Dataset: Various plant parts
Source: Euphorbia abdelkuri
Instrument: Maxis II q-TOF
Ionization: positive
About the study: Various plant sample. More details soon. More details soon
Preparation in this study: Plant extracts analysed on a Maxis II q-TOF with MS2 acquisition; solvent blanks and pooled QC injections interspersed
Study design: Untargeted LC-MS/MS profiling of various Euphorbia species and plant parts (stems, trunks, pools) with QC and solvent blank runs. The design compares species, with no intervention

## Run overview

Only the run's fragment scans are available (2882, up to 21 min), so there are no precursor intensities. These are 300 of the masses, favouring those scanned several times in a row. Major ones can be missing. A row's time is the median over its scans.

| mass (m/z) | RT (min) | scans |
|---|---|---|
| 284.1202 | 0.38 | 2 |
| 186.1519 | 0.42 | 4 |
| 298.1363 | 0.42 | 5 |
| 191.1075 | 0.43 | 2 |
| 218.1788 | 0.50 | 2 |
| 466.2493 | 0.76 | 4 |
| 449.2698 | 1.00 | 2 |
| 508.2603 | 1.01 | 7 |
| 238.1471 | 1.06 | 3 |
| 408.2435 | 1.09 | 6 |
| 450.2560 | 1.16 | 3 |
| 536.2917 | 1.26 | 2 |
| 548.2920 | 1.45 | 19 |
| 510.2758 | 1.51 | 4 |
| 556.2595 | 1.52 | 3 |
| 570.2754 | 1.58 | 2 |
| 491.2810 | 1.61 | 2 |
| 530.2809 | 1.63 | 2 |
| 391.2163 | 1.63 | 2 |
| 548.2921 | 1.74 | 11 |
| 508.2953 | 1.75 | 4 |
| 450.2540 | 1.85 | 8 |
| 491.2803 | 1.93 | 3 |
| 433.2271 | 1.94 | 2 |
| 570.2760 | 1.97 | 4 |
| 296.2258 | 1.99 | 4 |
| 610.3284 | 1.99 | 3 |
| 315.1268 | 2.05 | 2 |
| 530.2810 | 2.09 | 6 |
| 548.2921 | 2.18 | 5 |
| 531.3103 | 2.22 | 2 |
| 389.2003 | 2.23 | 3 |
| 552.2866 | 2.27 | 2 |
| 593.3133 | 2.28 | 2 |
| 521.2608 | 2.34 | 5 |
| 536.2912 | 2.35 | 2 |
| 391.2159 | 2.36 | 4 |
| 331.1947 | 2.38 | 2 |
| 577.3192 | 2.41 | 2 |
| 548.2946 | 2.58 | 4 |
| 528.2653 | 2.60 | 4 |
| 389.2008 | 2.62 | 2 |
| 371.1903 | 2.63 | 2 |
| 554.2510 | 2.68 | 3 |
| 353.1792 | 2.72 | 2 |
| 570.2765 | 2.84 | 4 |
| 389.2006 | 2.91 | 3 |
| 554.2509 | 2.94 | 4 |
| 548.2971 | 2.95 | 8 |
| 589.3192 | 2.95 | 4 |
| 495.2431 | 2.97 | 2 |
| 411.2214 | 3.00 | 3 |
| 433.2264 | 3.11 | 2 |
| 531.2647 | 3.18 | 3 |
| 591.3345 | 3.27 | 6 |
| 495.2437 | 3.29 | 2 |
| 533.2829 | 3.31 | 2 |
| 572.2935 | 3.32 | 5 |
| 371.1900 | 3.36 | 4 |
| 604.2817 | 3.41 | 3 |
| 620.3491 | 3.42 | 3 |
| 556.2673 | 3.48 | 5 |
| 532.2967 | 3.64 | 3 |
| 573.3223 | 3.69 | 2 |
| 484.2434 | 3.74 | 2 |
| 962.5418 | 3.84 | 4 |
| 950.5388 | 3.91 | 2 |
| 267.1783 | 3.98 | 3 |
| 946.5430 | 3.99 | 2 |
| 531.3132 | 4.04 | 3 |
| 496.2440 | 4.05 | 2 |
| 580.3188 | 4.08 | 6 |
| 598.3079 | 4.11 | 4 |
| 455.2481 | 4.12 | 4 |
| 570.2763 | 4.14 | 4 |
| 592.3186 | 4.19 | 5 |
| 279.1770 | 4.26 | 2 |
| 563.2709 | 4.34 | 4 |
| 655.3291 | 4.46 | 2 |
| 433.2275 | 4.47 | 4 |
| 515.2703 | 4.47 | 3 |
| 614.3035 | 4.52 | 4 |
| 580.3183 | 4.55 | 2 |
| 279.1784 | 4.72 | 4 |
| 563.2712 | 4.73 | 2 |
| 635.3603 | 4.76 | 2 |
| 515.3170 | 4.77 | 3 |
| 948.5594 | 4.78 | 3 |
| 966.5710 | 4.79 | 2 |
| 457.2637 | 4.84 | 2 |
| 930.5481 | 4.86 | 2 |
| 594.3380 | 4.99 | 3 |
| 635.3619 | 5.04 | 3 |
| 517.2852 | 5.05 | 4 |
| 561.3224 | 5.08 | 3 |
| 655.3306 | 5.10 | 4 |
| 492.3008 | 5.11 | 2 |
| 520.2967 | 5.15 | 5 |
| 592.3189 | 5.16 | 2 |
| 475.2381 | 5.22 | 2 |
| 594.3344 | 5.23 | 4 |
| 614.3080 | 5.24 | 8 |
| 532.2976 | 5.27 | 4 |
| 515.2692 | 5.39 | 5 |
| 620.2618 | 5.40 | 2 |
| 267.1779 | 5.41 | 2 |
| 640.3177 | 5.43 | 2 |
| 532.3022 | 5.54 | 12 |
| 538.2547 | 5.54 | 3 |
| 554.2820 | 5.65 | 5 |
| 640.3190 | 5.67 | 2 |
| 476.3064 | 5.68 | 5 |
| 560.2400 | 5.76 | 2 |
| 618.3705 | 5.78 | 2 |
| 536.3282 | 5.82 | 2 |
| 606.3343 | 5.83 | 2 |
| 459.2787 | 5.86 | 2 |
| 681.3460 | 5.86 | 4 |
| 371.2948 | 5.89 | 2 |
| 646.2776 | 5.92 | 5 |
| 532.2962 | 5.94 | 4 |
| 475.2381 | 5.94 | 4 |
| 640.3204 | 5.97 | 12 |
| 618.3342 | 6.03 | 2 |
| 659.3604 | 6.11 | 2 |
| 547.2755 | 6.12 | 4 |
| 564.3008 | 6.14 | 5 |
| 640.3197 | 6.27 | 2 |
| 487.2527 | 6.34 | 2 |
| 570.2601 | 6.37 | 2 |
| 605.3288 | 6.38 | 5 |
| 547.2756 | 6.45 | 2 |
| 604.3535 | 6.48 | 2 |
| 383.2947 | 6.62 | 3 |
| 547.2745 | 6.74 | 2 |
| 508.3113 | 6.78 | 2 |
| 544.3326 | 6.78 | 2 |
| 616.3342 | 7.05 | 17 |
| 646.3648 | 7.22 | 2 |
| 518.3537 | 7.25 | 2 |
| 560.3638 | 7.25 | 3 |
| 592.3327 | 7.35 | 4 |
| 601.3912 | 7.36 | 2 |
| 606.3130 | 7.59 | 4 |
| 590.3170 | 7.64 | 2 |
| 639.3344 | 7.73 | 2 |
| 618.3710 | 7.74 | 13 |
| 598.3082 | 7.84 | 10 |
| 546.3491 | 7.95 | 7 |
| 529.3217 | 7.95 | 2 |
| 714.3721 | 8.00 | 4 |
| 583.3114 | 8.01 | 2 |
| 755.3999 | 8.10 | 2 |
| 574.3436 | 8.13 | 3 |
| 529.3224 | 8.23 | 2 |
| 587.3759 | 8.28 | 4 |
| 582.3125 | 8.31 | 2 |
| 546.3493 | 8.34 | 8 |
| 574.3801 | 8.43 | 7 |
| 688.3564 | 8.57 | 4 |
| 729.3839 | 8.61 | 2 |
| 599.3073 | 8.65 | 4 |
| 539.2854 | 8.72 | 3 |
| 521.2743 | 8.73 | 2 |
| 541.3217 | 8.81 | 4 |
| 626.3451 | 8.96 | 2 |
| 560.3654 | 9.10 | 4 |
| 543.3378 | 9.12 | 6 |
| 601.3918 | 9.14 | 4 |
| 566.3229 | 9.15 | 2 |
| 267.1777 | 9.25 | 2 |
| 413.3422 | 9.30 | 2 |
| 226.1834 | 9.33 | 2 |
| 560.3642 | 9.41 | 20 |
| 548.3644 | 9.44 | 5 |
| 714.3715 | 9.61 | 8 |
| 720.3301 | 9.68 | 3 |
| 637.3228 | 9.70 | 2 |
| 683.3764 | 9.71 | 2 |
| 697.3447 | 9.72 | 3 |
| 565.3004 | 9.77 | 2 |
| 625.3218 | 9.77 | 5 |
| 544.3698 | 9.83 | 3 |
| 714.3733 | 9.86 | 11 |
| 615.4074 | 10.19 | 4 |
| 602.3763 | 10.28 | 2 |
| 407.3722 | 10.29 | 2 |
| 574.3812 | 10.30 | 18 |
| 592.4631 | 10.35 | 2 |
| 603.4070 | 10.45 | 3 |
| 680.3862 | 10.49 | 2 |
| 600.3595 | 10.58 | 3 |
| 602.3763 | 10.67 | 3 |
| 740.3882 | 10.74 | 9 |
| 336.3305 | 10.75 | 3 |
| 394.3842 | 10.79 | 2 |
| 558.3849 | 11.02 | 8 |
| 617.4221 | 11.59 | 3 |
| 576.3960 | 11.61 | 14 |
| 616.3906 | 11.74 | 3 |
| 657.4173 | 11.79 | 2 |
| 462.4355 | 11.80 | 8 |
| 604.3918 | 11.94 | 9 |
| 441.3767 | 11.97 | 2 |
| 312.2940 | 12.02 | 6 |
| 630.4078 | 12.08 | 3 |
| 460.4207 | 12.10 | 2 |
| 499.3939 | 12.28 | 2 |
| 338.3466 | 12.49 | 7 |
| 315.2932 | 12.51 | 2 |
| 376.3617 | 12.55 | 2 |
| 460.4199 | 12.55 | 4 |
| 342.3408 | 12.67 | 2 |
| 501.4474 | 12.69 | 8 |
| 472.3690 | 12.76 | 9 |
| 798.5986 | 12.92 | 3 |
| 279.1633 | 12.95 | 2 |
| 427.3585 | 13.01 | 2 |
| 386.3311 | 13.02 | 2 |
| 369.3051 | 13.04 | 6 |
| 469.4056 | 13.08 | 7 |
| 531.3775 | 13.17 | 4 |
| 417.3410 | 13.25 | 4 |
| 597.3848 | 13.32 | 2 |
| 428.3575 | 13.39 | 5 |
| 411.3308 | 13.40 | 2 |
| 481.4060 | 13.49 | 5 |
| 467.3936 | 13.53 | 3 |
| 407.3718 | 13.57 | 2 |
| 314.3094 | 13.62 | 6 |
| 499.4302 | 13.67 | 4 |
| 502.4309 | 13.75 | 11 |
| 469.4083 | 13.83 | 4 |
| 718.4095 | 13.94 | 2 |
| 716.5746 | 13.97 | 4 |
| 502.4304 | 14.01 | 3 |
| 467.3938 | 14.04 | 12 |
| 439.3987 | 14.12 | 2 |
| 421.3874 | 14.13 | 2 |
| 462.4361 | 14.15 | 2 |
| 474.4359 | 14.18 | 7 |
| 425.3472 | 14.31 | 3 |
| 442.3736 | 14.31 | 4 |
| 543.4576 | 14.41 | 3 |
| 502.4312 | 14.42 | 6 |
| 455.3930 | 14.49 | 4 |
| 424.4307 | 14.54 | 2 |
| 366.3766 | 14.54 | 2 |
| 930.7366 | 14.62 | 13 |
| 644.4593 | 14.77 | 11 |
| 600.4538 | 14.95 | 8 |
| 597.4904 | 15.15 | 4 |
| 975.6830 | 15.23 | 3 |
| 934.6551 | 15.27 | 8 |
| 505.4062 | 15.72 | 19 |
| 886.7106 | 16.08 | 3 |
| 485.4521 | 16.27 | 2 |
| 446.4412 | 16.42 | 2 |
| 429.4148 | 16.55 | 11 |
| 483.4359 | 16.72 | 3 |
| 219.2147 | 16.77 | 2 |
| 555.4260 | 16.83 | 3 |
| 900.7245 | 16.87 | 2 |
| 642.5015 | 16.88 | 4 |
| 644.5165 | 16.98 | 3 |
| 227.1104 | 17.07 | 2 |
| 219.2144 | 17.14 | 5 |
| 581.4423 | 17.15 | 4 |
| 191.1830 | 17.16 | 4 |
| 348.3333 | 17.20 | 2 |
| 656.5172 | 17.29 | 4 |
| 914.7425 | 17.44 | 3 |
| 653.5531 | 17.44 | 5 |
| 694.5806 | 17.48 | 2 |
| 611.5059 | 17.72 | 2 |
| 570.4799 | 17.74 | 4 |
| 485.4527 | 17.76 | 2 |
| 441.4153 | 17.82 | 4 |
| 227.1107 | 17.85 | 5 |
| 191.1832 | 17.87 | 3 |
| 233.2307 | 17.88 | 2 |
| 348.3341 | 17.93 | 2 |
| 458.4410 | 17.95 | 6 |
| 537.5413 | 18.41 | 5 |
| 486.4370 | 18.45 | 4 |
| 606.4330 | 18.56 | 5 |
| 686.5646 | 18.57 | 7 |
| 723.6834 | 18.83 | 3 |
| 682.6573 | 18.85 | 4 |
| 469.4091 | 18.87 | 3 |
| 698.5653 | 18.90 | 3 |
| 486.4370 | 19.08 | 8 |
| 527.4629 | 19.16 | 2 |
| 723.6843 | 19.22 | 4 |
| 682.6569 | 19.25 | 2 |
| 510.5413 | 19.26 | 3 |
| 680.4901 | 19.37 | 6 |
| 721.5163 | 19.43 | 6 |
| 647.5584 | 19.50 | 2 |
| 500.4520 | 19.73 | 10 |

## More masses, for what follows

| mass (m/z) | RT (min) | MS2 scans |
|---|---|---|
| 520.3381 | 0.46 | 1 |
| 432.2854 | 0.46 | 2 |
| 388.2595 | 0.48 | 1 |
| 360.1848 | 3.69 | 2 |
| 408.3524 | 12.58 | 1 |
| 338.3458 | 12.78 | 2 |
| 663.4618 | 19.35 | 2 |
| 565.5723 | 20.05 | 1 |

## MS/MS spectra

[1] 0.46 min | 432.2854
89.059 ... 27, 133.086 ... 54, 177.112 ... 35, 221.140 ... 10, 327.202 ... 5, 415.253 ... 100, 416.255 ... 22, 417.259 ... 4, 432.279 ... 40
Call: [M+NH4]+ of C18H38O10, probably Nonaethylene glycol, OCCOCCOCCOCCOCCOCCOCCOCCOCCO. (p = 0.87).
Fragment ions:
  432.279: C18H42NO10+ precursor
  415.253: C18H39O10+ (NH3 lost)
  327.202: C14H31O8+ (piece *OCCOCCOCCOCCOCCOCCOCCO)
  221.140: C10H21O5+ (piece *CCOCCOCCOCCOCCO)
  177.112: C8H17O4+ (piece *CCOCCOCCOCCO)
  133.086: C6H13O3+ (piece *CCOCCOCCO)
  89.059: C4H9O2+ (piece *CCOCCO)
Candidates for C18H38O10 [M+NH4]+, with the chance of each:
  Nonaethylene glycol, OCCOCCOCCOCCOCCOCCOCCOCCOCCO: 0.87
  not listed: 0.13

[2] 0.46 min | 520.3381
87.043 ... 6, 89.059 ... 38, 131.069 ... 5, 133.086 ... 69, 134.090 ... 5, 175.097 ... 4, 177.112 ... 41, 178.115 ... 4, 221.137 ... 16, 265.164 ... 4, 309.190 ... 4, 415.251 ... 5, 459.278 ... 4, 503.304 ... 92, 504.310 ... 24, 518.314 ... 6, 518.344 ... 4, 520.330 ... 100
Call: [M+NH4]+ of C22H46O12, probably undecaethylene glycol, OCCOCCOCCOCCOCCOCCOCCOCCOCCOCCOCCO. (p = 0.85). Class: Organooxygen compounds.
Fragment ions:
  520.330: C22H50NO12+ precursor
  503.304: C22H47O12+ (NH3 lost)
  459.278: C20H43O11+ (piece *OCCOCCOCCOCCOCCOCCOCCOCCOCCOCCO)
  415.251: C18H39O10+ (piece *OCCOCCOCCOCCOCCOCCOCCOCCOCCO)
  265.164: C12H25O6+ (piece *CCOCCOCCOCCOCCOCCO)
  221.137: C10H21O5+ (piece *CCOCCOCCOCCOCCO)
  177.112: C8H17O4+ (piece *CCOCCOCCOCCO)
  175.097: C8H15O4+
  133.086: C6H13O3+ (piece *CCOCCOCCO)
  131.069: C6H11O3+
  89.059: C4H9O2+ (piece *CCOCCO)
  87.043: C4H7O2+
Candidates for C22H46O12 [M+NH4]+, with the chance of each:
  undecaethylene glycol, OCCOCCOCCOCCOCCOCCOCCOCCOCCOCCOCCO: 0.85
  not listed: 0.15

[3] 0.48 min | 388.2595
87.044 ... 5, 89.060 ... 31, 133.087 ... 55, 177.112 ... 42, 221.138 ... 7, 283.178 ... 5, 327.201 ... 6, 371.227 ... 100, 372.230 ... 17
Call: [M+NH4]+ of C16H34O9, probably Octaethylene glycol, OCCOCCOCCOCCOCCOCCOCCOCCO. (p = 0.89).
Fragment ions:
  371.227: C16H35O9+ (NH3 lost)
  327.201: C14H31O8+ (piece *OCCOCCOCCOCCOCCOCCOCCO)
  177.112: C8H17O4+ (piece *CCOCCOCCOCCO)
  133.087: C6H13O3+ (piece *CCOCCOCCO)
  89.060: C4H9O2+ (piece *CCOCCO)
  87.044: C4H7O2+
Candidates for C16H34O9 [M+NH4]+, with the chance of each:
  Octaethylene glycol, OCCOCCOCCOCCOCCOCCOCCOCCO: 0.89
  not listed: 0.11

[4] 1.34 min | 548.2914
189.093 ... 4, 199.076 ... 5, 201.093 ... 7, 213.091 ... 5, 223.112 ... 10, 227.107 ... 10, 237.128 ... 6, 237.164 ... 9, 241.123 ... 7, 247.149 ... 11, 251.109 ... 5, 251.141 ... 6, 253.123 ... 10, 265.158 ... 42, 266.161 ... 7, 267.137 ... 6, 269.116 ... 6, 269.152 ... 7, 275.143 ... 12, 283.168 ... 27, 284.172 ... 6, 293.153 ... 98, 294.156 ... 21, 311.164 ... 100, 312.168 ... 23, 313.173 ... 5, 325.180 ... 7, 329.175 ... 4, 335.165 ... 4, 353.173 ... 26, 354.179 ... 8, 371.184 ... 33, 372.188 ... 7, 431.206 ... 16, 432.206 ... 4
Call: Ion C29H42NO9+, likely [M+NH4]+ of C29H38O9; structure open. (p = 0.96).
Fragment ions:
  432.206: C23H30NO7+
  431.206: C24H31O7+
  371.184: C22H27O5+
  353.173: C22H25O4+
  329.175: C20H25O4+
  325.180: C21H25O3+
  311.164: C20H23O3+
  293.153: C20H21O2+
  283.168: C19H23O2+
  275.143: C20H19O+
  269.152: C18H21O2+
  269.116: C17H17O3+
  267.137: C18H19O2+
  265.158: C19H21O+
  253.123: C17H17O2+
  251.141: C18H19O+
  251.109: C17H15O2+
  247.149: C19H19+
  241.123: C16H17O2+
  237.164: C18H21+
  237.128: C17H17O+
  227.107: C15H15O2+
  223.112: C16H15O+
  213.091: C14H13O2+
  199.076: C13H11O2+
  189.093: C12H13O2+

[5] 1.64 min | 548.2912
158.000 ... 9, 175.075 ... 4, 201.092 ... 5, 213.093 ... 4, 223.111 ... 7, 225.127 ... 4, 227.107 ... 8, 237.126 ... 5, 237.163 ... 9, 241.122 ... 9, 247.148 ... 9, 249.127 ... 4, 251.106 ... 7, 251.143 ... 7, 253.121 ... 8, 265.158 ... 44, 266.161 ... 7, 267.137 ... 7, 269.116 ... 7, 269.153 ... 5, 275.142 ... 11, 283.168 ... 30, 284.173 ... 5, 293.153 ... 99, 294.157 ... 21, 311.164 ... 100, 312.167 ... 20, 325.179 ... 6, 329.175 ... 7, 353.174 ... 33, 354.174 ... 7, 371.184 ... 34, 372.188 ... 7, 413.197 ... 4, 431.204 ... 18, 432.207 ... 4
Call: Ion C29H42NO9+, likely [M+NH4]+ of C29H38O9; structure open. (p = 0.96).
Fragment ions:
  431.204: C24H31O7+
  413.197: C24H29O6+
  371.184: C22H27O5+
  353.174: C22H25O4+
  329.175: C20H25O4+
  325.179: C21H25O3+
  311.164: C20H23O3+
  293.153: C20H21O2+
  283.168: C19H23O2+
  275.142: C20H19O+
  269.153: C18H21O2+
  269.116: C17H17O3+
  267.137: C18H19O2+
  265.158: C19H21O+
  253.121: C17H17O2+
  251.143: C18H19O+
  251.106: C17H15O2+
  249.127: C18H17O+
  247.148: C19H19+
  241.122: C16H17O2+
  237.163: C18H21+
  237.126: C17H17O+
  227.107: C15H15O2+
  225.127: C16H17O+
  223.111: C16H15O+
  213.093: C14H13O2+
  201.092: C13H13O2+
  175.075: C11H11O2+

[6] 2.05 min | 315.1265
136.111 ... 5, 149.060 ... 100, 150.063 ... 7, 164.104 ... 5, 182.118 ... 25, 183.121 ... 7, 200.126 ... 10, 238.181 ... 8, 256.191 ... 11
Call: [M+H]+ of C18H18O5, probably Diethylene glycol dibenzoate, O=C(OCCOCCOC(=O)c1ccccc1)c1ccccc1. A better scan would help confirm this. (p = 0.75).
Fragment ions:
  149.060: C9H9O2+ (piece *CCOC(=O)c1ccccc1)
Candidates for C18H18O5 [M+H]+, with the chance of each:
  Diethylene glycol dibenzoate, O=C(OCCOCCOC(=O)c1ccccc1)c1ccccc1: 0.75
  not listed: 0.25

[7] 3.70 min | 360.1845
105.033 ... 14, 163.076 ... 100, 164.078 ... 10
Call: Tentatively Di(propylene glycol) dibenzoate, CC(COCC(C)OC(=O)c1ccccc1)OC(=O)c1ccccc1 (C20H22O5, [M+NH4]+). (p = 0.63). Class: Benzene and substituted derivatives.
Fragment ions:
  163.076: C10H11O2+
  105.033: C7H5O+
Candidates for C20H22O5 [M+NH4]+, with the chance of each:
  Di(propylene glycol) dibenzoate, CC(COCC(C)OC(=O)c1ccccc1)OC(=O)c1ccccc1: 0.63
  2-(2-benzoyloxypropoxy)propyl benzoate, CC(COC(=O)c1ccccc1)OCC(C)OC(=O)c1ccccc1: 0.14
  2-(1-benzoyloxypropan-2-yloxy)propyl benzoate, CC(COC(=O)c1ccccc1)OC(C)COC(=O)c1ccccc1: 0.06
  3-(3-benzoyloxypropoxy)propyl benzoate, O=C(OCCCOCCCOC(=O)c1ccccc1)c1ccccc1: 0.04
  not listed: 0.13

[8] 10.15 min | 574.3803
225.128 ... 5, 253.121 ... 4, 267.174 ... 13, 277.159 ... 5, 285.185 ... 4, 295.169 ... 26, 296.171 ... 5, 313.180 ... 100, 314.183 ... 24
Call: Ion C33H52NO7+, likely [M+NH4]+ of C33H48O7; structure open. (p = 0.93).
Fragment ions:
  285.185: C19H25O2+
  277.159: C20H21O+
  267.174: C19H23O+
  253.121: C17H17O2+
  225.128: C16H17O+

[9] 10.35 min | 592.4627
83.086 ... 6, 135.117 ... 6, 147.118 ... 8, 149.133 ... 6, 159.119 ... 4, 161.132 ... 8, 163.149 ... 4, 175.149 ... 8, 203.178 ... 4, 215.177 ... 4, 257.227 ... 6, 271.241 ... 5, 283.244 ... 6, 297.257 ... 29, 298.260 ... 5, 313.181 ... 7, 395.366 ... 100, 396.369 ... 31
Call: Stigmasterol glucoside, CCC(C=CC(C)C1CCC2C3CC=C4CC(OC5OC(CO)C(O)C(O)C5O)CCC4(C)C3CCC12C)C(C)C or a close isomer (C35H58O6, [M+NH4]+). (p = 1.00).
Fragment ions:
  395.366: C29H47+
  297.257: C22H33+
  283.244: C21H31+
  271.241: C20H31+
  257.227: C19H29+
  215.177: C16H23+
  203.178: C15H23+
  175.149: C13H19+
  163.149: C12H19+
  161.132: C12H17+
  149.133: C11H17+
  147.118: C11H15+
  135.117: C10H15+
  83.086: C6H11+
Candidates for C35H58O6 [M+NH4]+, with the chance of each:
  Stigmasterol glucoside, CCC(C=CC(C)C1CCC2C3CC=C4CC(OC5OC(CO)C(O)C(O)C5O)CCC4(C)C3CCC12C)C(C)C: 0.42
  not listed: 0.58

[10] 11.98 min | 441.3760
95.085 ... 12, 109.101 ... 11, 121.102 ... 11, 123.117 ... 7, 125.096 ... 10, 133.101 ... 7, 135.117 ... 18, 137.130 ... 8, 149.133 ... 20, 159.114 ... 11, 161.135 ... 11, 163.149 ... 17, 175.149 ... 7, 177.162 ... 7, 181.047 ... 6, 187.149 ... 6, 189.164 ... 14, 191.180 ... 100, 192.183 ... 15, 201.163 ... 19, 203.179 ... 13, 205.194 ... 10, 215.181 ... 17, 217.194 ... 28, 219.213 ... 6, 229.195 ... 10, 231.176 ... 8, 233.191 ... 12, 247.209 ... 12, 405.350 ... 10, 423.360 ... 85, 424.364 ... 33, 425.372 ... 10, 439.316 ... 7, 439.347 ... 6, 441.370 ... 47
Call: [M+H]+ of C30H48O2; a weak lead is Soyaspongenol C, CC1(C)C=CC2(C)CCC3(C)C(=CCC4C5(C)CCC(O)C(C)(CO)C5CCC43C)C2C1 or something close to it. (p = 0.55). Class: Prenol lipids.
Fragment ions:
  441.370: C30H49O2+ precursor
  423.360: C30H47O+ (H2O lost)
  405.350: C30H45+ (2 H2O lost)
  233.191: C16H25O+
  231.176: C16H23O+
  229.195: C17H25+
  219.213: C16H27+
  217.194: C16H25+
  215.181: C16H23+
  205.194: C15H25+
  203.179: C15H23+
  201.163: C15H21+
  191.180: C14H23+
  189.164: C14H21+
  187.149: C14H19+
  177.162: C13H21+
  175.149: C13H19+
  163.149: C12H19+
  149.133: C11H17+
  137.130: C10H17+
  135.117: C10H15+
  133.101: C10H13+
  125.096: C8H13O+
  123.117: C9H15+
  121.102: C9H13+
  109.101: C8H13+
  95.085: C7H11+
Candidates for C30H48O2 [M+H]+, with the chance of each:
  Soyaspongenol C, CC1(C)C=CC2(C)CCC3(C)C(=CCC4C5(C)CCC(O)C(C)(CO)C5CCC43C)C2C1: 0.13
  CC1(C)CCC23CCC4(C)C(CCC5C6(C)CC(=O)CC(C)(C)C6CCC54C)C2C1OC3: 0.11
  allobetulone, CC1(C)CCC23CCC4(C)C(CCC5C6(C)CCC(=O)C(C)(C)C6CCC54C)C2C1OC3: 0.08
  not listed: 0.68

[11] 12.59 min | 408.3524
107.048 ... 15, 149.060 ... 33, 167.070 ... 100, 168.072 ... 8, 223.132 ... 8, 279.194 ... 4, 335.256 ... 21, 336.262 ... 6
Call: [M+NH4]+ of C25H42O3; probably Octyl-3,5-di-tert-butyl-4-hydroxyhydrocinnamate, CCCCCCCCOC(=O)CCc1cc(C(C)(C)C)c(O)c(C(C)(C)C)c1 or a near isomer. (p = 0.80).
Fragment ions:
  335.256: C21H35O3+ (C4H11N lost)
  279.194: C17H27O3+
  223.132: C13H19O3+
  167.070: C9H11O3+
  149.060: C9H9O2+
  107.048: C7H7O+
Candidates for C25H42O3 [M+NH4]+, with the chance of each:
  Octyl-3,5-di-tert-butyl-4-hydroxyhydrocinnamate, CCCCCCCCOC(=O)CCc1cc(C(C)(C)C)c(O)c(C(C)(C)C)c1: 0.31
  2-ethylhexyl 3-(3,5-ditert-butyl-4-hydroxyphenyl)propanoate, CCCCC(CC)COC(=O)CCc1cc(C(C)(C)C)c(O)c(C(C)(C)C)c1: 0.09
  CC(C)CCCCCOC(=O)CCc1cc(C(C)(C)C)c(O)c(C(C)(C)C)c1: 0.03
  not listed: 0.57

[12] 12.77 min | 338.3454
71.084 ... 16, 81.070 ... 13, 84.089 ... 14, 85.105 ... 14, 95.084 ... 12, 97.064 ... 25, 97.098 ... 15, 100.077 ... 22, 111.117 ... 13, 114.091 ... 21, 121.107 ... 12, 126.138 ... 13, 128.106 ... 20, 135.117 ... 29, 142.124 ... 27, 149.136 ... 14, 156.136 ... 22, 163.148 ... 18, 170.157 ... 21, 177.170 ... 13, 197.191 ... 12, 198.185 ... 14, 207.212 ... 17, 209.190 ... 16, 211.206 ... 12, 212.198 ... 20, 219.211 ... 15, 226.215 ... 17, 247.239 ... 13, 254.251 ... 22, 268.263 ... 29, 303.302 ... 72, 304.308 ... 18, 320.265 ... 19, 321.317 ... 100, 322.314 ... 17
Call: A weak lead: FA 22:1 amide, C22H43NO, [M+H]+. A better scan would help confirm this. (p = 0.56).
Fragment ions:
  321.317: C22H41O+ (NH3 lost)
  303.302: C22H39+ (H2O + NH3 lost)
  268.263: C17H34NO+ (C5H10 lost)
  226.215: C14H28NO+
  211.206: C14H27O+
  209.190: C14H25O+
  207.212: C15H27+
  198.185: C12H24NO+
  197.191: C13H25O+
  163.148: C12H19+
  156.136: C9H18NO+
  142.124: C8H16NO+
  135.117: C10H15+
  128.106: C7H14NO+
  114.091: C6H12NO+
  111.117: C8H15+
  100.077: C5H10NO+
  97.064: C6H9O+
  95.084: C7H11+
  81.070: C6H9+
  71.084: C5H11+

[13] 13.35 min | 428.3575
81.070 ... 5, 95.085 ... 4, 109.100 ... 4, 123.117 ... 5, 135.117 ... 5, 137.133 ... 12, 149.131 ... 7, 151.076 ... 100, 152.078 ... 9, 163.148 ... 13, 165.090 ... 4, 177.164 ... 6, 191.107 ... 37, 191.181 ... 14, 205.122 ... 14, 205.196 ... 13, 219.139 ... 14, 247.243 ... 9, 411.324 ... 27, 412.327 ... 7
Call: [M+NH4]+ of C28H42O2; probably gamma-Tocotrienol, CC(C)=CCCC(C)=CCCC(C)=CCCC1(C)CCc2cc(O)c(C)c(C)c2O1 or a near isomer. (p = 0.78).
Fragment ions:
  411.324: C28H43O2+ (NH3 lost)
  247.243: C18H31+
  219.139: C14H19O2+
  205.196: C15H25+
  205.122: C13H17O2+
  191.181: C14H23+
  191.107: C12H15O2+
  177.164: C13H21+
  165.090: C10H13O2+
  163.148: C12H19+
  151.076: C9H11O2+
  149.131: C11H17+
  137.133: C10H17+
  135.117: C10H15+
  123.117: C9H15+
  109.100: C8H13+
  95.085: C7H11+
  81.070: C6H9+
Candidates for C28H42O2 [M+NH4]+, with the chance of each:
  gamma-Tocotrienol, CC(C)=CCCC(C)=CCCC(C)=CCCC1(C)CCc2cc(O)c(C)c(C)c2O1: 0.18
  beta-Tocotrienol, CC(C)=CCCC(C)=CCCC(C)=CCCC1(C)CCc2c(C)c(O)cc(C)c2O1: 0.18
  CC(C)=CCCC(C)=CCCC(C)=CCCC1(C)CCc2c(cc(C)c(O)c2C)O1: 0.04
  COc1ccc2c(c1C)CCC(C)(CCC=C(C)CCC=C(C)CCC=C(C)C)O2: 0.03
  not listed: 0.57

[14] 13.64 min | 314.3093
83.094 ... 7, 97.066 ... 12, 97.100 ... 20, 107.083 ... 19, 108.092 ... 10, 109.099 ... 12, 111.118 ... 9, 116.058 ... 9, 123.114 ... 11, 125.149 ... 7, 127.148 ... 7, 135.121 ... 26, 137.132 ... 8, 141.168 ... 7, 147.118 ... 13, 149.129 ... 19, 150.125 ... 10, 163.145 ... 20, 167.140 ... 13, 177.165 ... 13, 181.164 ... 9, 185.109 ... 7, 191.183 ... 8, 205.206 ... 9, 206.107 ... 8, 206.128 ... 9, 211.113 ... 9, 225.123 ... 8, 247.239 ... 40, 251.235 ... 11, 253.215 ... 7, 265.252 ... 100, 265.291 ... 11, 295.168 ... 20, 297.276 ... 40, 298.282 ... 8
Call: A weak lead: FA 18:1 methyl ester, C19H36O2, [M+NH4]+. A better scan would help confirm this. (p = 0.64).
Fragment ions:
  297.276: C19H37O2+ (NH3 lost)
  265.252: C18H33O+
  251.235: C17H31O+
  247.239: C18H31+
  147.118: C11H15+
  137.132: C10H17+
  127.148: C9H19+
  111.118: C8H15+
  97.100: C7H13+
  97.066: C6H9O+

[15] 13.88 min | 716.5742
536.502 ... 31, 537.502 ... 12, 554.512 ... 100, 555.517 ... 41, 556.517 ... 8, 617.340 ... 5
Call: Lipid HexCer 34:0;O4 (C40H79NO10, [M+H-H2O]+); chains and positions are not fixed. (p = 0.97).
Fragment ions:
  554.512: C34H68NO4+
  537.502: C38H65O+
  536.502: C34H66NO3+

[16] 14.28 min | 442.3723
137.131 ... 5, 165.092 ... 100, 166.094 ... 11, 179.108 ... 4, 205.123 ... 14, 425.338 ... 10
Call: [M+NH4]+ of C29H44O2; a weak lead is alpha-Tocotrienol, CC(C)=CCCC(C)=CCCC(C)=CCCC1(C)CCc2c(C)c(O)c(C)c(C)c2O1 or something close to it. (p = 0.52).
Fragment ions:
  425.338: C29H45O2+ (NH3 lost)
  205.123: C13H17O2+
  179.108: C11H15O2+
  165.092: C10H13O2+
  137.131: C10H17+
Candidates for C29H44O2 [M+NH4]+, with the chance of each:
  alpha-Tocotrienol, CC(C)=CCCC(C)=CCCC(C)=CCCC1(C)CCc2c(C)c(O)c(C)c(C)c2O1: 0.48
  COc1cc2c(c(C)c1C)OC(C)(CCC=C(C)CCC=C(C)CCC=C(C)C)CC2: 0.03
  not listed: 0.49

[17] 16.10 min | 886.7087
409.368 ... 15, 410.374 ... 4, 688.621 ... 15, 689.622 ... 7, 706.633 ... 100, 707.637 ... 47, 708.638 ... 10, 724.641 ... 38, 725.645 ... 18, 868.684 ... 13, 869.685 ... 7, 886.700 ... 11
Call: A weak lead: HexCer 44:2;O5, C50H95NO11, [M+H]+. A better scan would help confirm this. (p = 0.59).
Fragment ions:
  886.700: C50H96NO11+ precursor
  868.684: C50H94NO10+ (H2O lost)
  724.641: C44H86NO6+
  706.633: C44H84NO5+
  688.621: C44H82NO4+
  409.368: C26H49O3+

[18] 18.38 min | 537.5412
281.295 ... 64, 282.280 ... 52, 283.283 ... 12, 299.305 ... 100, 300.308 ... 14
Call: [M+H]+ of C34H68N2O2; a weak lead is N-[2-(hexadecanoylamino)ethyl]hexadecanamide, CCCCCCCCCCCCCCCC(=O)NCCNC(=O)CCCCCCCCCCCCCCC or something close to it. (p = 0.66).
Fragment ions:
  299.305: C18H39N2O+
  282.280: C18H36NO+
  281.295: C18H37N2+

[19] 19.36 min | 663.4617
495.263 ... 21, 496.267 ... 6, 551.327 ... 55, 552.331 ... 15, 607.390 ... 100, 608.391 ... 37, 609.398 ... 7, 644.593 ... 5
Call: [M+H]+ of C42H63O4P, probably Tris(2,4-di-tert-butylphenyl)phosphate, CC(C)(C)c1ccc(OP(=O)(Oc2ccc(C(C)(C)C)cc2C(C)(C)C)Oc2ccc(C(C)(C)C)cc2C(C)(C)C)c(C(C)(C)C)c1. (p = 0.88).
Fragment ions:
  607.390: C38H56O4P+ (C4H8 lost)
  551.327: C34H48O4P+
  495.263: C30H40O4P+
Candidates for C42H63O4P [M+H]+, with the chance of each:
  Tris(2,4-di-tert-butylphenyl)phosphate, CC(C)(C)c1ccc(OP(=O)(Oc2ccc(C(C)(C)C)cc2C(C)(C)C)Oc2ccc(C(C)(C)C)cc2C(C)(C)C)c(C(C)(C)C)c1: 0.88
  not listed: 0.12

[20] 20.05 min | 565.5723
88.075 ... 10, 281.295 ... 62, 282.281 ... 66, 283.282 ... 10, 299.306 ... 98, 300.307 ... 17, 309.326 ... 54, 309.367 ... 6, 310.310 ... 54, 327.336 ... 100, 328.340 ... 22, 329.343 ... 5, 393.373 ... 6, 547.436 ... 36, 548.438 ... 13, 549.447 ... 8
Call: [M+H]+ of C36H72N2O2; a weak lead is N-[2-(hexadecanoylamino)ethyl]octadecanamide, CCCCCCCCCCCCCCCCCC(=O)NCCNC(=O)CCCCCCCCCCCCCCC or something close to it. (p = 0.70).
Fragment ions:
  393.373: C26H49O2+
  327.336: C20H43N2O+
  310.310: C20H40NO+
  309.326: C20H41N2+
  299.306: C18H39N2O+
  282.281: C18H36NO+
  281.295: C18H37N2+
  88.075: C4H10NO+

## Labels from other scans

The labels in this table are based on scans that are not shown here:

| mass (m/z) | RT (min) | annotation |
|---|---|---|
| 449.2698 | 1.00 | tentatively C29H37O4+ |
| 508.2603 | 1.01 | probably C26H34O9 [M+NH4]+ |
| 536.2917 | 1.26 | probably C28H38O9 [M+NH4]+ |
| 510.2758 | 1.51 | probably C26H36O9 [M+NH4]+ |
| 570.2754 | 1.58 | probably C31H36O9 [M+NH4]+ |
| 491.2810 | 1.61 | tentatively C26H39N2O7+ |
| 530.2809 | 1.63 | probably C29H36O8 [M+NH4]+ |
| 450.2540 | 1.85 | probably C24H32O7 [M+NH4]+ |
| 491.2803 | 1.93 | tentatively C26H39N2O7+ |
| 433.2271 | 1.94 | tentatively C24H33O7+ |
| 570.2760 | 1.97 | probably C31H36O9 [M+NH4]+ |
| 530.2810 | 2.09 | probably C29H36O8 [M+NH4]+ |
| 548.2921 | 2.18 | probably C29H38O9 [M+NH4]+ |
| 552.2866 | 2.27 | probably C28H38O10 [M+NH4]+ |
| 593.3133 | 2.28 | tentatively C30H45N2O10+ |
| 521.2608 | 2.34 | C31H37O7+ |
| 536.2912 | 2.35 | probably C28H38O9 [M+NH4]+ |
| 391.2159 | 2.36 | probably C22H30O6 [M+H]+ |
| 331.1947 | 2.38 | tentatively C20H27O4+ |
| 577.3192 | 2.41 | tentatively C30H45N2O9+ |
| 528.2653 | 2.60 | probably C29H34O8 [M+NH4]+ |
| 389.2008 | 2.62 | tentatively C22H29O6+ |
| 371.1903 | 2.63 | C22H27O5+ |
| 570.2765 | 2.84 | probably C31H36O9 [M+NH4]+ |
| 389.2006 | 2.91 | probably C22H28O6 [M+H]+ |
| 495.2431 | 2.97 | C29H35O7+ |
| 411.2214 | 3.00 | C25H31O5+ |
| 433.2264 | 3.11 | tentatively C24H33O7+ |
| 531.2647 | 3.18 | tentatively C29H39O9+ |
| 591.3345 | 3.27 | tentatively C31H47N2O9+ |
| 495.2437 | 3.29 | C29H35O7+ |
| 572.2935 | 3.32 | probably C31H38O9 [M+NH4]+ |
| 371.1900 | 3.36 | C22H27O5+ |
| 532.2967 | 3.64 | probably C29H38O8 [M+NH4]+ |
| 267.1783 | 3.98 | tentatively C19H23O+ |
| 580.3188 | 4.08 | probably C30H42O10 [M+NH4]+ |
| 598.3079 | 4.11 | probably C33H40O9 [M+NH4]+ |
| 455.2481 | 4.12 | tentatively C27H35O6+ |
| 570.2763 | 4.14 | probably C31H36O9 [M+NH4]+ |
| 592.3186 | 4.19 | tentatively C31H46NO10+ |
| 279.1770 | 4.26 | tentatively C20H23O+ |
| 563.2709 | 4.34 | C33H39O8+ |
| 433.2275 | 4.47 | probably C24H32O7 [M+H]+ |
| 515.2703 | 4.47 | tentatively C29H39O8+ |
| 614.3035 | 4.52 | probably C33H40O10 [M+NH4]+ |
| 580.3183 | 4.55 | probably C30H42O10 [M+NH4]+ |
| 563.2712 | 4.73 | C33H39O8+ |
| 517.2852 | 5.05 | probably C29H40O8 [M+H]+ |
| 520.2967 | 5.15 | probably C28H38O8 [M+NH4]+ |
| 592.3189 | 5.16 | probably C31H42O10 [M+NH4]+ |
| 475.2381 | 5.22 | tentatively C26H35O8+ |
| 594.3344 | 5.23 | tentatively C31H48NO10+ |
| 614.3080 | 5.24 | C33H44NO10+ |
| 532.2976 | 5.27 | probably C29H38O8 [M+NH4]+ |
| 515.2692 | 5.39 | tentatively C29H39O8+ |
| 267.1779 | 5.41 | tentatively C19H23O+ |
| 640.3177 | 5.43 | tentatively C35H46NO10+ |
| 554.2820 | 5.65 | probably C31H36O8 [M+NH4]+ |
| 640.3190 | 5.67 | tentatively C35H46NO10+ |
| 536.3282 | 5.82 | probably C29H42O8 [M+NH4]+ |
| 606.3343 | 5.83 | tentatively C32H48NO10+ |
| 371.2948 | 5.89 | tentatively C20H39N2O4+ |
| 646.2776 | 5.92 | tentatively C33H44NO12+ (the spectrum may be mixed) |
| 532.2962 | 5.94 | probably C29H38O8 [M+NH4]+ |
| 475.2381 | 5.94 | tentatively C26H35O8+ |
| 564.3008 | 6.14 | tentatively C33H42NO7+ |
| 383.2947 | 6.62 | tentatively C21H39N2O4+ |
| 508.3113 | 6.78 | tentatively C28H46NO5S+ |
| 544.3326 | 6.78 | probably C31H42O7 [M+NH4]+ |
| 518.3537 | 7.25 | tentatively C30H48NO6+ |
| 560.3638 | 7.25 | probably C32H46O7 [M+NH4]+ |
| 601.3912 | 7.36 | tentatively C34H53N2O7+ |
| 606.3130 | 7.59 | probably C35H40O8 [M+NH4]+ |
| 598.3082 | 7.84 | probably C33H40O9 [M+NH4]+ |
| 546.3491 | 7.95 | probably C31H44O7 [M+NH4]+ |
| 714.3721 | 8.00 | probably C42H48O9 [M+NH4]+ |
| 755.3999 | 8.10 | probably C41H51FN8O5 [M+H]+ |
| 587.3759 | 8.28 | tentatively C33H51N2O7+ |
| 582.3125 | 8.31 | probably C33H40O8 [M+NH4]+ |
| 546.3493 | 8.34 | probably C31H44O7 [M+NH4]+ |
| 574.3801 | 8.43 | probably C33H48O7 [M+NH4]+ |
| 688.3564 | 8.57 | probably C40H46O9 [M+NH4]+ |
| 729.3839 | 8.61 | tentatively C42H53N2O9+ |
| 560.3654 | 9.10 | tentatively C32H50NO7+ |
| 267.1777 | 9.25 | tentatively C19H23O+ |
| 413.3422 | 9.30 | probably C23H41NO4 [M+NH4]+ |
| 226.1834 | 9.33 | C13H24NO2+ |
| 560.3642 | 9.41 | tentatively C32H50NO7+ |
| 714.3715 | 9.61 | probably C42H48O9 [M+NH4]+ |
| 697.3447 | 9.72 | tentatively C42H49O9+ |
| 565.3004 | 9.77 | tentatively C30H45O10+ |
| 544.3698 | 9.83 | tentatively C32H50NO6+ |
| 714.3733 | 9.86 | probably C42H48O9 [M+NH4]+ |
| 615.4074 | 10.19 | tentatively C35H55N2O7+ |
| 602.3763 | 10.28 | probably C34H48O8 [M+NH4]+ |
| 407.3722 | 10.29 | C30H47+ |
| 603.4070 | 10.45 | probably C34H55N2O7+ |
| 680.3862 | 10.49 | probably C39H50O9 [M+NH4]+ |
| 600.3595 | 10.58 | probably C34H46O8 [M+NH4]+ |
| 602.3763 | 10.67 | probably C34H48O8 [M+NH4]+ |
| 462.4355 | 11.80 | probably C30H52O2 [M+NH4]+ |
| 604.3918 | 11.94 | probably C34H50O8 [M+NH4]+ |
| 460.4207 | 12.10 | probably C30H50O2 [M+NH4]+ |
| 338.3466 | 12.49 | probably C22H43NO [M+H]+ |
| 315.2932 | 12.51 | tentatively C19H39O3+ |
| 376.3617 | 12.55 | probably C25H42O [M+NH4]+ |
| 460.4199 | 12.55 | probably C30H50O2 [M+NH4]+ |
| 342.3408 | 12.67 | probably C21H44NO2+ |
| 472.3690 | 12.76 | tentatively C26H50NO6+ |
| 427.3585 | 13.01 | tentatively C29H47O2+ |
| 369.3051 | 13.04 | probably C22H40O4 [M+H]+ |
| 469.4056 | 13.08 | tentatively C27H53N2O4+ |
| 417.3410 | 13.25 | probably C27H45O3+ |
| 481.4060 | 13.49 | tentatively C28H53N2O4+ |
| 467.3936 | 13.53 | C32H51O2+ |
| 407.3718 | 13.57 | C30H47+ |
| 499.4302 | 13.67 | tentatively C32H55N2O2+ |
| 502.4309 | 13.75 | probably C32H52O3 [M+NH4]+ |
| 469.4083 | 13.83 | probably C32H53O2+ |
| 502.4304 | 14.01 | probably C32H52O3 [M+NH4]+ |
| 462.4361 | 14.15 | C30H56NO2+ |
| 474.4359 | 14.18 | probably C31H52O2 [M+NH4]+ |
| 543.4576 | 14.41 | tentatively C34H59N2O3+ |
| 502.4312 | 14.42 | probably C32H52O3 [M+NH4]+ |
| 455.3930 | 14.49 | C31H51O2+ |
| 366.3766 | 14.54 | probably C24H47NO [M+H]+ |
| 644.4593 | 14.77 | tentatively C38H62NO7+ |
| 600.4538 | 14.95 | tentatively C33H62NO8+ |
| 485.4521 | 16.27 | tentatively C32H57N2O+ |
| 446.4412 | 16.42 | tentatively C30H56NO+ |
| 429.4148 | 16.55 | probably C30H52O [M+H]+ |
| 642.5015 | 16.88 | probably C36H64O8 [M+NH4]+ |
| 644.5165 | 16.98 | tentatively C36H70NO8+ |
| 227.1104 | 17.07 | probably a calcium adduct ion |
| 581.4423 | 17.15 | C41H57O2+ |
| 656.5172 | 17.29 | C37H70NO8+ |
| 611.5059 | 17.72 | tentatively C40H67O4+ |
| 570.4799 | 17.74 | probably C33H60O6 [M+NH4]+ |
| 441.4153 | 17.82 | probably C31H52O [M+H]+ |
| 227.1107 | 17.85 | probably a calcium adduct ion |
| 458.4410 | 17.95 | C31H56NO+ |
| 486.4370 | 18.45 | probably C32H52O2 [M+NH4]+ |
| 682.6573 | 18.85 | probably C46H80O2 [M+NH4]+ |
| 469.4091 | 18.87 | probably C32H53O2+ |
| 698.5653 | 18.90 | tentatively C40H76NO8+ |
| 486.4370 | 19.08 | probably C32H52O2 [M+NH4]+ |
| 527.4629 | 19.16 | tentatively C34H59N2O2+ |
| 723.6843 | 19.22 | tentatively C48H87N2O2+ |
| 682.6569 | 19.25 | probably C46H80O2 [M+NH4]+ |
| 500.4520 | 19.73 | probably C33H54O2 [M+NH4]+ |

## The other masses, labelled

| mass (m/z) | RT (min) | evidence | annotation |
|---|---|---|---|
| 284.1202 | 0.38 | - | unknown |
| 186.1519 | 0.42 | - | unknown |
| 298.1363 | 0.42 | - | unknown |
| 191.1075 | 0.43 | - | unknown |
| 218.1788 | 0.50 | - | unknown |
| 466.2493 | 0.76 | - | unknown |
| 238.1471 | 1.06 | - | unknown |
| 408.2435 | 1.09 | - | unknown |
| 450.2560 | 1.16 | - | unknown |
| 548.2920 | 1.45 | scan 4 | probably C29H38O9 [M+NH4]+ |
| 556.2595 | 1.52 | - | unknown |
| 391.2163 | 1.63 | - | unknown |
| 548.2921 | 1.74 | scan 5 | probably C29H38O9 [M+NH4]+ |
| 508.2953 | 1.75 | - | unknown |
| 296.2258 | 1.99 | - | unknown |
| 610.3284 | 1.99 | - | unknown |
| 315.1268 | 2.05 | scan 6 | likely Diethylene glycol dibenzoate, C18H18O5 [M+H]+, usually a lab contaminant |
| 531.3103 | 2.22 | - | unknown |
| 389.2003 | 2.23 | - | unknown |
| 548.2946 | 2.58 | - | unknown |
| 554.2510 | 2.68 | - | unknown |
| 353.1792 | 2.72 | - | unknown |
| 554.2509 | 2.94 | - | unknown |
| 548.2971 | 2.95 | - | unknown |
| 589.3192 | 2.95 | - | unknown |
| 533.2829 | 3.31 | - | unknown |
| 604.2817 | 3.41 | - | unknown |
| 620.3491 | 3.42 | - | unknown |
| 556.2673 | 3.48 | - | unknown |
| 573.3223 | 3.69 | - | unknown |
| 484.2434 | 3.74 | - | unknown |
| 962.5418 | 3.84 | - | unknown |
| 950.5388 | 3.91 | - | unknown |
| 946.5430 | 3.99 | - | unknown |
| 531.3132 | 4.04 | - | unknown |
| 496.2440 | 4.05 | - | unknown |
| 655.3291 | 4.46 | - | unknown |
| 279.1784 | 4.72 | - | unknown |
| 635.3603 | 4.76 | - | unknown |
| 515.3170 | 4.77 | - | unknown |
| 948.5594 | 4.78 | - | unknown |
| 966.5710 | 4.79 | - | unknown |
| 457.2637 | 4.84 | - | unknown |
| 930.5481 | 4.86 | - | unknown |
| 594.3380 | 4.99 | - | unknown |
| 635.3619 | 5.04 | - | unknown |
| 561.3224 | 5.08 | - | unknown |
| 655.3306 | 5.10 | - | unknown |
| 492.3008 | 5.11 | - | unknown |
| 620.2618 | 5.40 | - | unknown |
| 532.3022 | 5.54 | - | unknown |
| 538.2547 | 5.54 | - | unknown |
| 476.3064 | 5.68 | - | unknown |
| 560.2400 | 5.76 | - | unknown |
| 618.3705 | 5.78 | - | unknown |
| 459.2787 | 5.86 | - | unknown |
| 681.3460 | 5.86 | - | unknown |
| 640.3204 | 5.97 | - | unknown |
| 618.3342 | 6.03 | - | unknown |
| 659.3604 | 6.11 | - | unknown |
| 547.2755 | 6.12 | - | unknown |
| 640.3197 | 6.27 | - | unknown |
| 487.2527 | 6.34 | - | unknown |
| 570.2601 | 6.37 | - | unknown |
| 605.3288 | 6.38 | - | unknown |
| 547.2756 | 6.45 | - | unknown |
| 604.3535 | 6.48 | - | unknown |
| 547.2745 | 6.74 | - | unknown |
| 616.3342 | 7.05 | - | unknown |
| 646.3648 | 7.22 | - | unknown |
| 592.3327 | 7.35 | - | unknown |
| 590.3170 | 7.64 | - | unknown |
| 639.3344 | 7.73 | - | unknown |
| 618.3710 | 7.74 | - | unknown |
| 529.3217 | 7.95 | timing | probably [M+H]+ of the molecule that gives 546.3491 (C31H44O7) |
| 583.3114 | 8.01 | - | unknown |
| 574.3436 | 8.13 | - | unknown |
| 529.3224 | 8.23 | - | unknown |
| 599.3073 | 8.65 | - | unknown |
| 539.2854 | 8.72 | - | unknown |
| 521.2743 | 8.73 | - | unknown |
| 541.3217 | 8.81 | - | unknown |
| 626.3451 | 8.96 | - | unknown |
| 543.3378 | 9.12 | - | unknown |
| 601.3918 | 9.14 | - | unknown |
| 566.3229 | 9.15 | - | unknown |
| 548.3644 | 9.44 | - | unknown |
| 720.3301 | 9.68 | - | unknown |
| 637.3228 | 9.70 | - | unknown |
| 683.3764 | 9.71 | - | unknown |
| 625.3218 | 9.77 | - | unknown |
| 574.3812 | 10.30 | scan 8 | probably C33H48O7 [M+NH4]+ |
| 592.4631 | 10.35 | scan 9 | Stigmasterol glucoside or an isomer, C35H58O6 [M+NH4]+ |
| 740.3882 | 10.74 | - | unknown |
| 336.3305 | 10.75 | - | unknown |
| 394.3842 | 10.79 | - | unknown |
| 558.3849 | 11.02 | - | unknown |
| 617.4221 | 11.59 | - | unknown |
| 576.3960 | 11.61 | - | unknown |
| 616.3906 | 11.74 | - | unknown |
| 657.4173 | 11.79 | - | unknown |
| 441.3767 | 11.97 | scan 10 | tentatively Soyaspongenol C or an isomer, C30H48O2 [M+H]+ |
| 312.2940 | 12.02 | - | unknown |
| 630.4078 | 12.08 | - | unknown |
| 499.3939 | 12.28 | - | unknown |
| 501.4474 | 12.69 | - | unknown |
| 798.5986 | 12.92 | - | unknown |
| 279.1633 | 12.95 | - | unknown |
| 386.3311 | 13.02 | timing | probably [M+NH4]+ of the molecule that gives 369.3051 (C22H40O4) |
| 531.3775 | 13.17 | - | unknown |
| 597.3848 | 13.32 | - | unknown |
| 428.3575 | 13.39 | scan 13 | likely gamma-Tocotrienol or an isomer, C28H42O2 [M+NH4]+ |
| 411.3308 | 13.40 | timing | probably [M+H]+ of the molecule that gives 428.3575 (likely gamma-Tocotrienol or an isomer) |
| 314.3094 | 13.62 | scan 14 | tentatively FA 18:1 methyl ester, C19H36O2 [M+NH4]+ |
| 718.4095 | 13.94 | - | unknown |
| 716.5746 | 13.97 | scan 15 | HexCer 34:0;O4, C40H79NO10 [M+H-H2O]+ |
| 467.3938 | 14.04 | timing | probably [M+H-H2O]+ of the molecule that gives 502.4304 (C32H52O3) |
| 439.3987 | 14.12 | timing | probably [M+H-H2O]+ of the molecule that gives 474.4359 (C31H52O2) |
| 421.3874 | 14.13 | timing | probably [M+H-2H2O]+ of the molecule that gives 474.4359 (C31H52O2) |
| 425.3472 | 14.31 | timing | probably [M+H]+ of the molecule that gives 442.3736 (tentatively alpha-Tocotrienol or an isomer) |
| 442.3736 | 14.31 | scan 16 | tentatively alpha-Tocotrienol or an isomer, C29H44O2 [M+NH4]+ |
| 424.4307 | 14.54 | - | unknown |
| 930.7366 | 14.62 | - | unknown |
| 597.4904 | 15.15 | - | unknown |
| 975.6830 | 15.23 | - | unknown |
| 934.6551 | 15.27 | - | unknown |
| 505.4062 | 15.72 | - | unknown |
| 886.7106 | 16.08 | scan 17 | tentatively HexCer 44:2;O5, C50H95NO11 [M+H]+ |
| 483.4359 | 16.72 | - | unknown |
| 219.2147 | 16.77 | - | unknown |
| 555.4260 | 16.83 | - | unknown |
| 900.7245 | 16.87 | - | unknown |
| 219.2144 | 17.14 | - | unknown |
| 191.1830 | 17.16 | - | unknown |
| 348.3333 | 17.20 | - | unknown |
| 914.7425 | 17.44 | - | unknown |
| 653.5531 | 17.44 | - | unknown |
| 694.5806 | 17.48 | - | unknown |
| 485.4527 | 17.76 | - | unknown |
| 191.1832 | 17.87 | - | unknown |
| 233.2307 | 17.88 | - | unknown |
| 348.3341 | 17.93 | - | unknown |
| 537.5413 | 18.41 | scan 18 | tentatively N-[2-(hexadecanoylamino)ethyl]hexadecanamide or an isomer, C34H68N2O2 [M+H]+, usually a lab contaminant |
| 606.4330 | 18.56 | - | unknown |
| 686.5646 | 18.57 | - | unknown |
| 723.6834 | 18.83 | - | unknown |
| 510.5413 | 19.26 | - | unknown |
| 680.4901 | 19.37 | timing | probably [M+NH4]+ of the molecule that gives 663.4618 (likely Tris(2,4-di-tert-butylphenyl)phosphate), usually a lab contaminant |
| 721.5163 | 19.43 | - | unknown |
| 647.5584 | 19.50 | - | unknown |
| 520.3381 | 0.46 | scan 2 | likely undecaethylene glycol, C22H46O12 [M+NH4]+, usually a lab contaminant |
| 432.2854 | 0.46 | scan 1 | likely Nonaethylene glycol, C18H38O10 [M+NH4]+, usually a lab contaminant |
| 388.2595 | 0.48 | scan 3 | likely Octaethylene glycol, C16H34O9 [M+NH4]+, usually a lab contaminant |
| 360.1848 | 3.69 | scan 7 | tentatively Di(propylene glycol) dibenzoate, C20H22O5 [M+NH4]+, usually a lab contaminant |
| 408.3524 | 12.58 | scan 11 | likely Octyl-3,5-di-tert-butyl-4-hydroxyhydrocinnamate or an isomer, C25H42O3 [M+NH4]+, usually a lab contaminant |
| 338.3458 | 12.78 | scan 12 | tentatively FA 22:1 amide, C22H43NO [M+H]+, usually a lab contaminant |
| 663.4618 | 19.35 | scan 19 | likely Tris(2,4-di-tert-butylphenyl)phosphate, C42H63O4P [M+H]+, usually a lab contaminant |
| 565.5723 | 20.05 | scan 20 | tentatively N-[2-(hexadecanoylamino)ethyl]octadecanamide or an isomer, C36H72N2O2 [M+H]+, usually a lab contaminant |

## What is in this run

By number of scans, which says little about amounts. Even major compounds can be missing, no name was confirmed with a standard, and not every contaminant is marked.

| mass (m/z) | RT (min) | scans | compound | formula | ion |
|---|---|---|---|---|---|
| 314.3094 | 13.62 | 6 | tentatively FA 18:1 methyl ester | C19H36O2 | [M+NH4]+ |
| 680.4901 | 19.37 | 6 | likely Tris(2,4-di-tert-butylphenyl)phosphate, usually a lab contaminant | C42H63O4P | probably [M+NH4]+ |
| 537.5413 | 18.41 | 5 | tentatively N-[2-(hexadecanoylamino)ethyl]hexadecanamide or an isomer, usually a lab contaminant | C34H68N2O2 | [M+H]+ |
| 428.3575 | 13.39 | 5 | likely gamma-Tocotrienol or an isomer | C28H42O2 | [M+NH4]+ |
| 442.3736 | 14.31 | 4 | tentatively alpha-Tocotrienol or an isomer | C29H44O2 | [M+NH4]+ |
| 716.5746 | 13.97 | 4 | HexCer 34:0;O4 | C40H79NO10 | [M+H-H2O]+ |
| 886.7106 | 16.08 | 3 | tentatively HexCer 44:2;O5 | C50H95NO11 | [M+H]+ |
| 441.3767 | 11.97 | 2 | tentatively Soyaspongenol C or an isomer | C30H48O2 | [M+H]+ |
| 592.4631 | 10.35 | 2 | Stigmasterol glucoside or an isomer | C35H58O6 | [M+NH4]+ |
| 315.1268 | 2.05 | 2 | likely Diethylene glycol dibenzoate, usually a lab contaminant | C18H18O5 | [M+H]+ |
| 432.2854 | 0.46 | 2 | likely Nonaethylene glycol, usually a lab contaminant | C18H38O10 | [M+NH4]+ |
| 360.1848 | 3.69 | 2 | tentatively Di(propylene glycol) dibenzoate, usually a lab contaminant | C20H22O5 | [M+NH4]+ |
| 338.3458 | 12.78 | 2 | tentatively FA 22:1 amide, usually a lab contaminant | C22H43NO | [M+H]+ |
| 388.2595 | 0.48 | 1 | likely Octaethylene glycol, usually a lab contaminant | C16H34O9 | [M+NH4]+ |
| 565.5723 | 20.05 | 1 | tentatively N-[2-(hexadecanoylamino)ethyl]octadecanamide or an isomer, usually a lab contaminant | C36H72N2O2 | [M+H]+ |
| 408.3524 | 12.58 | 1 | likely Octyl-3,5-di-tert-butyl-4-hydroxyhydrocinnamate or an isomer, usually a lab contaminant | C25H42O3 | [M+NH4]+ |
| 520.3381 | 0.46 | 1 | likely undecaethylene glycol, usually a lab contaminant | C22H46O12 | [M+NH4]+ |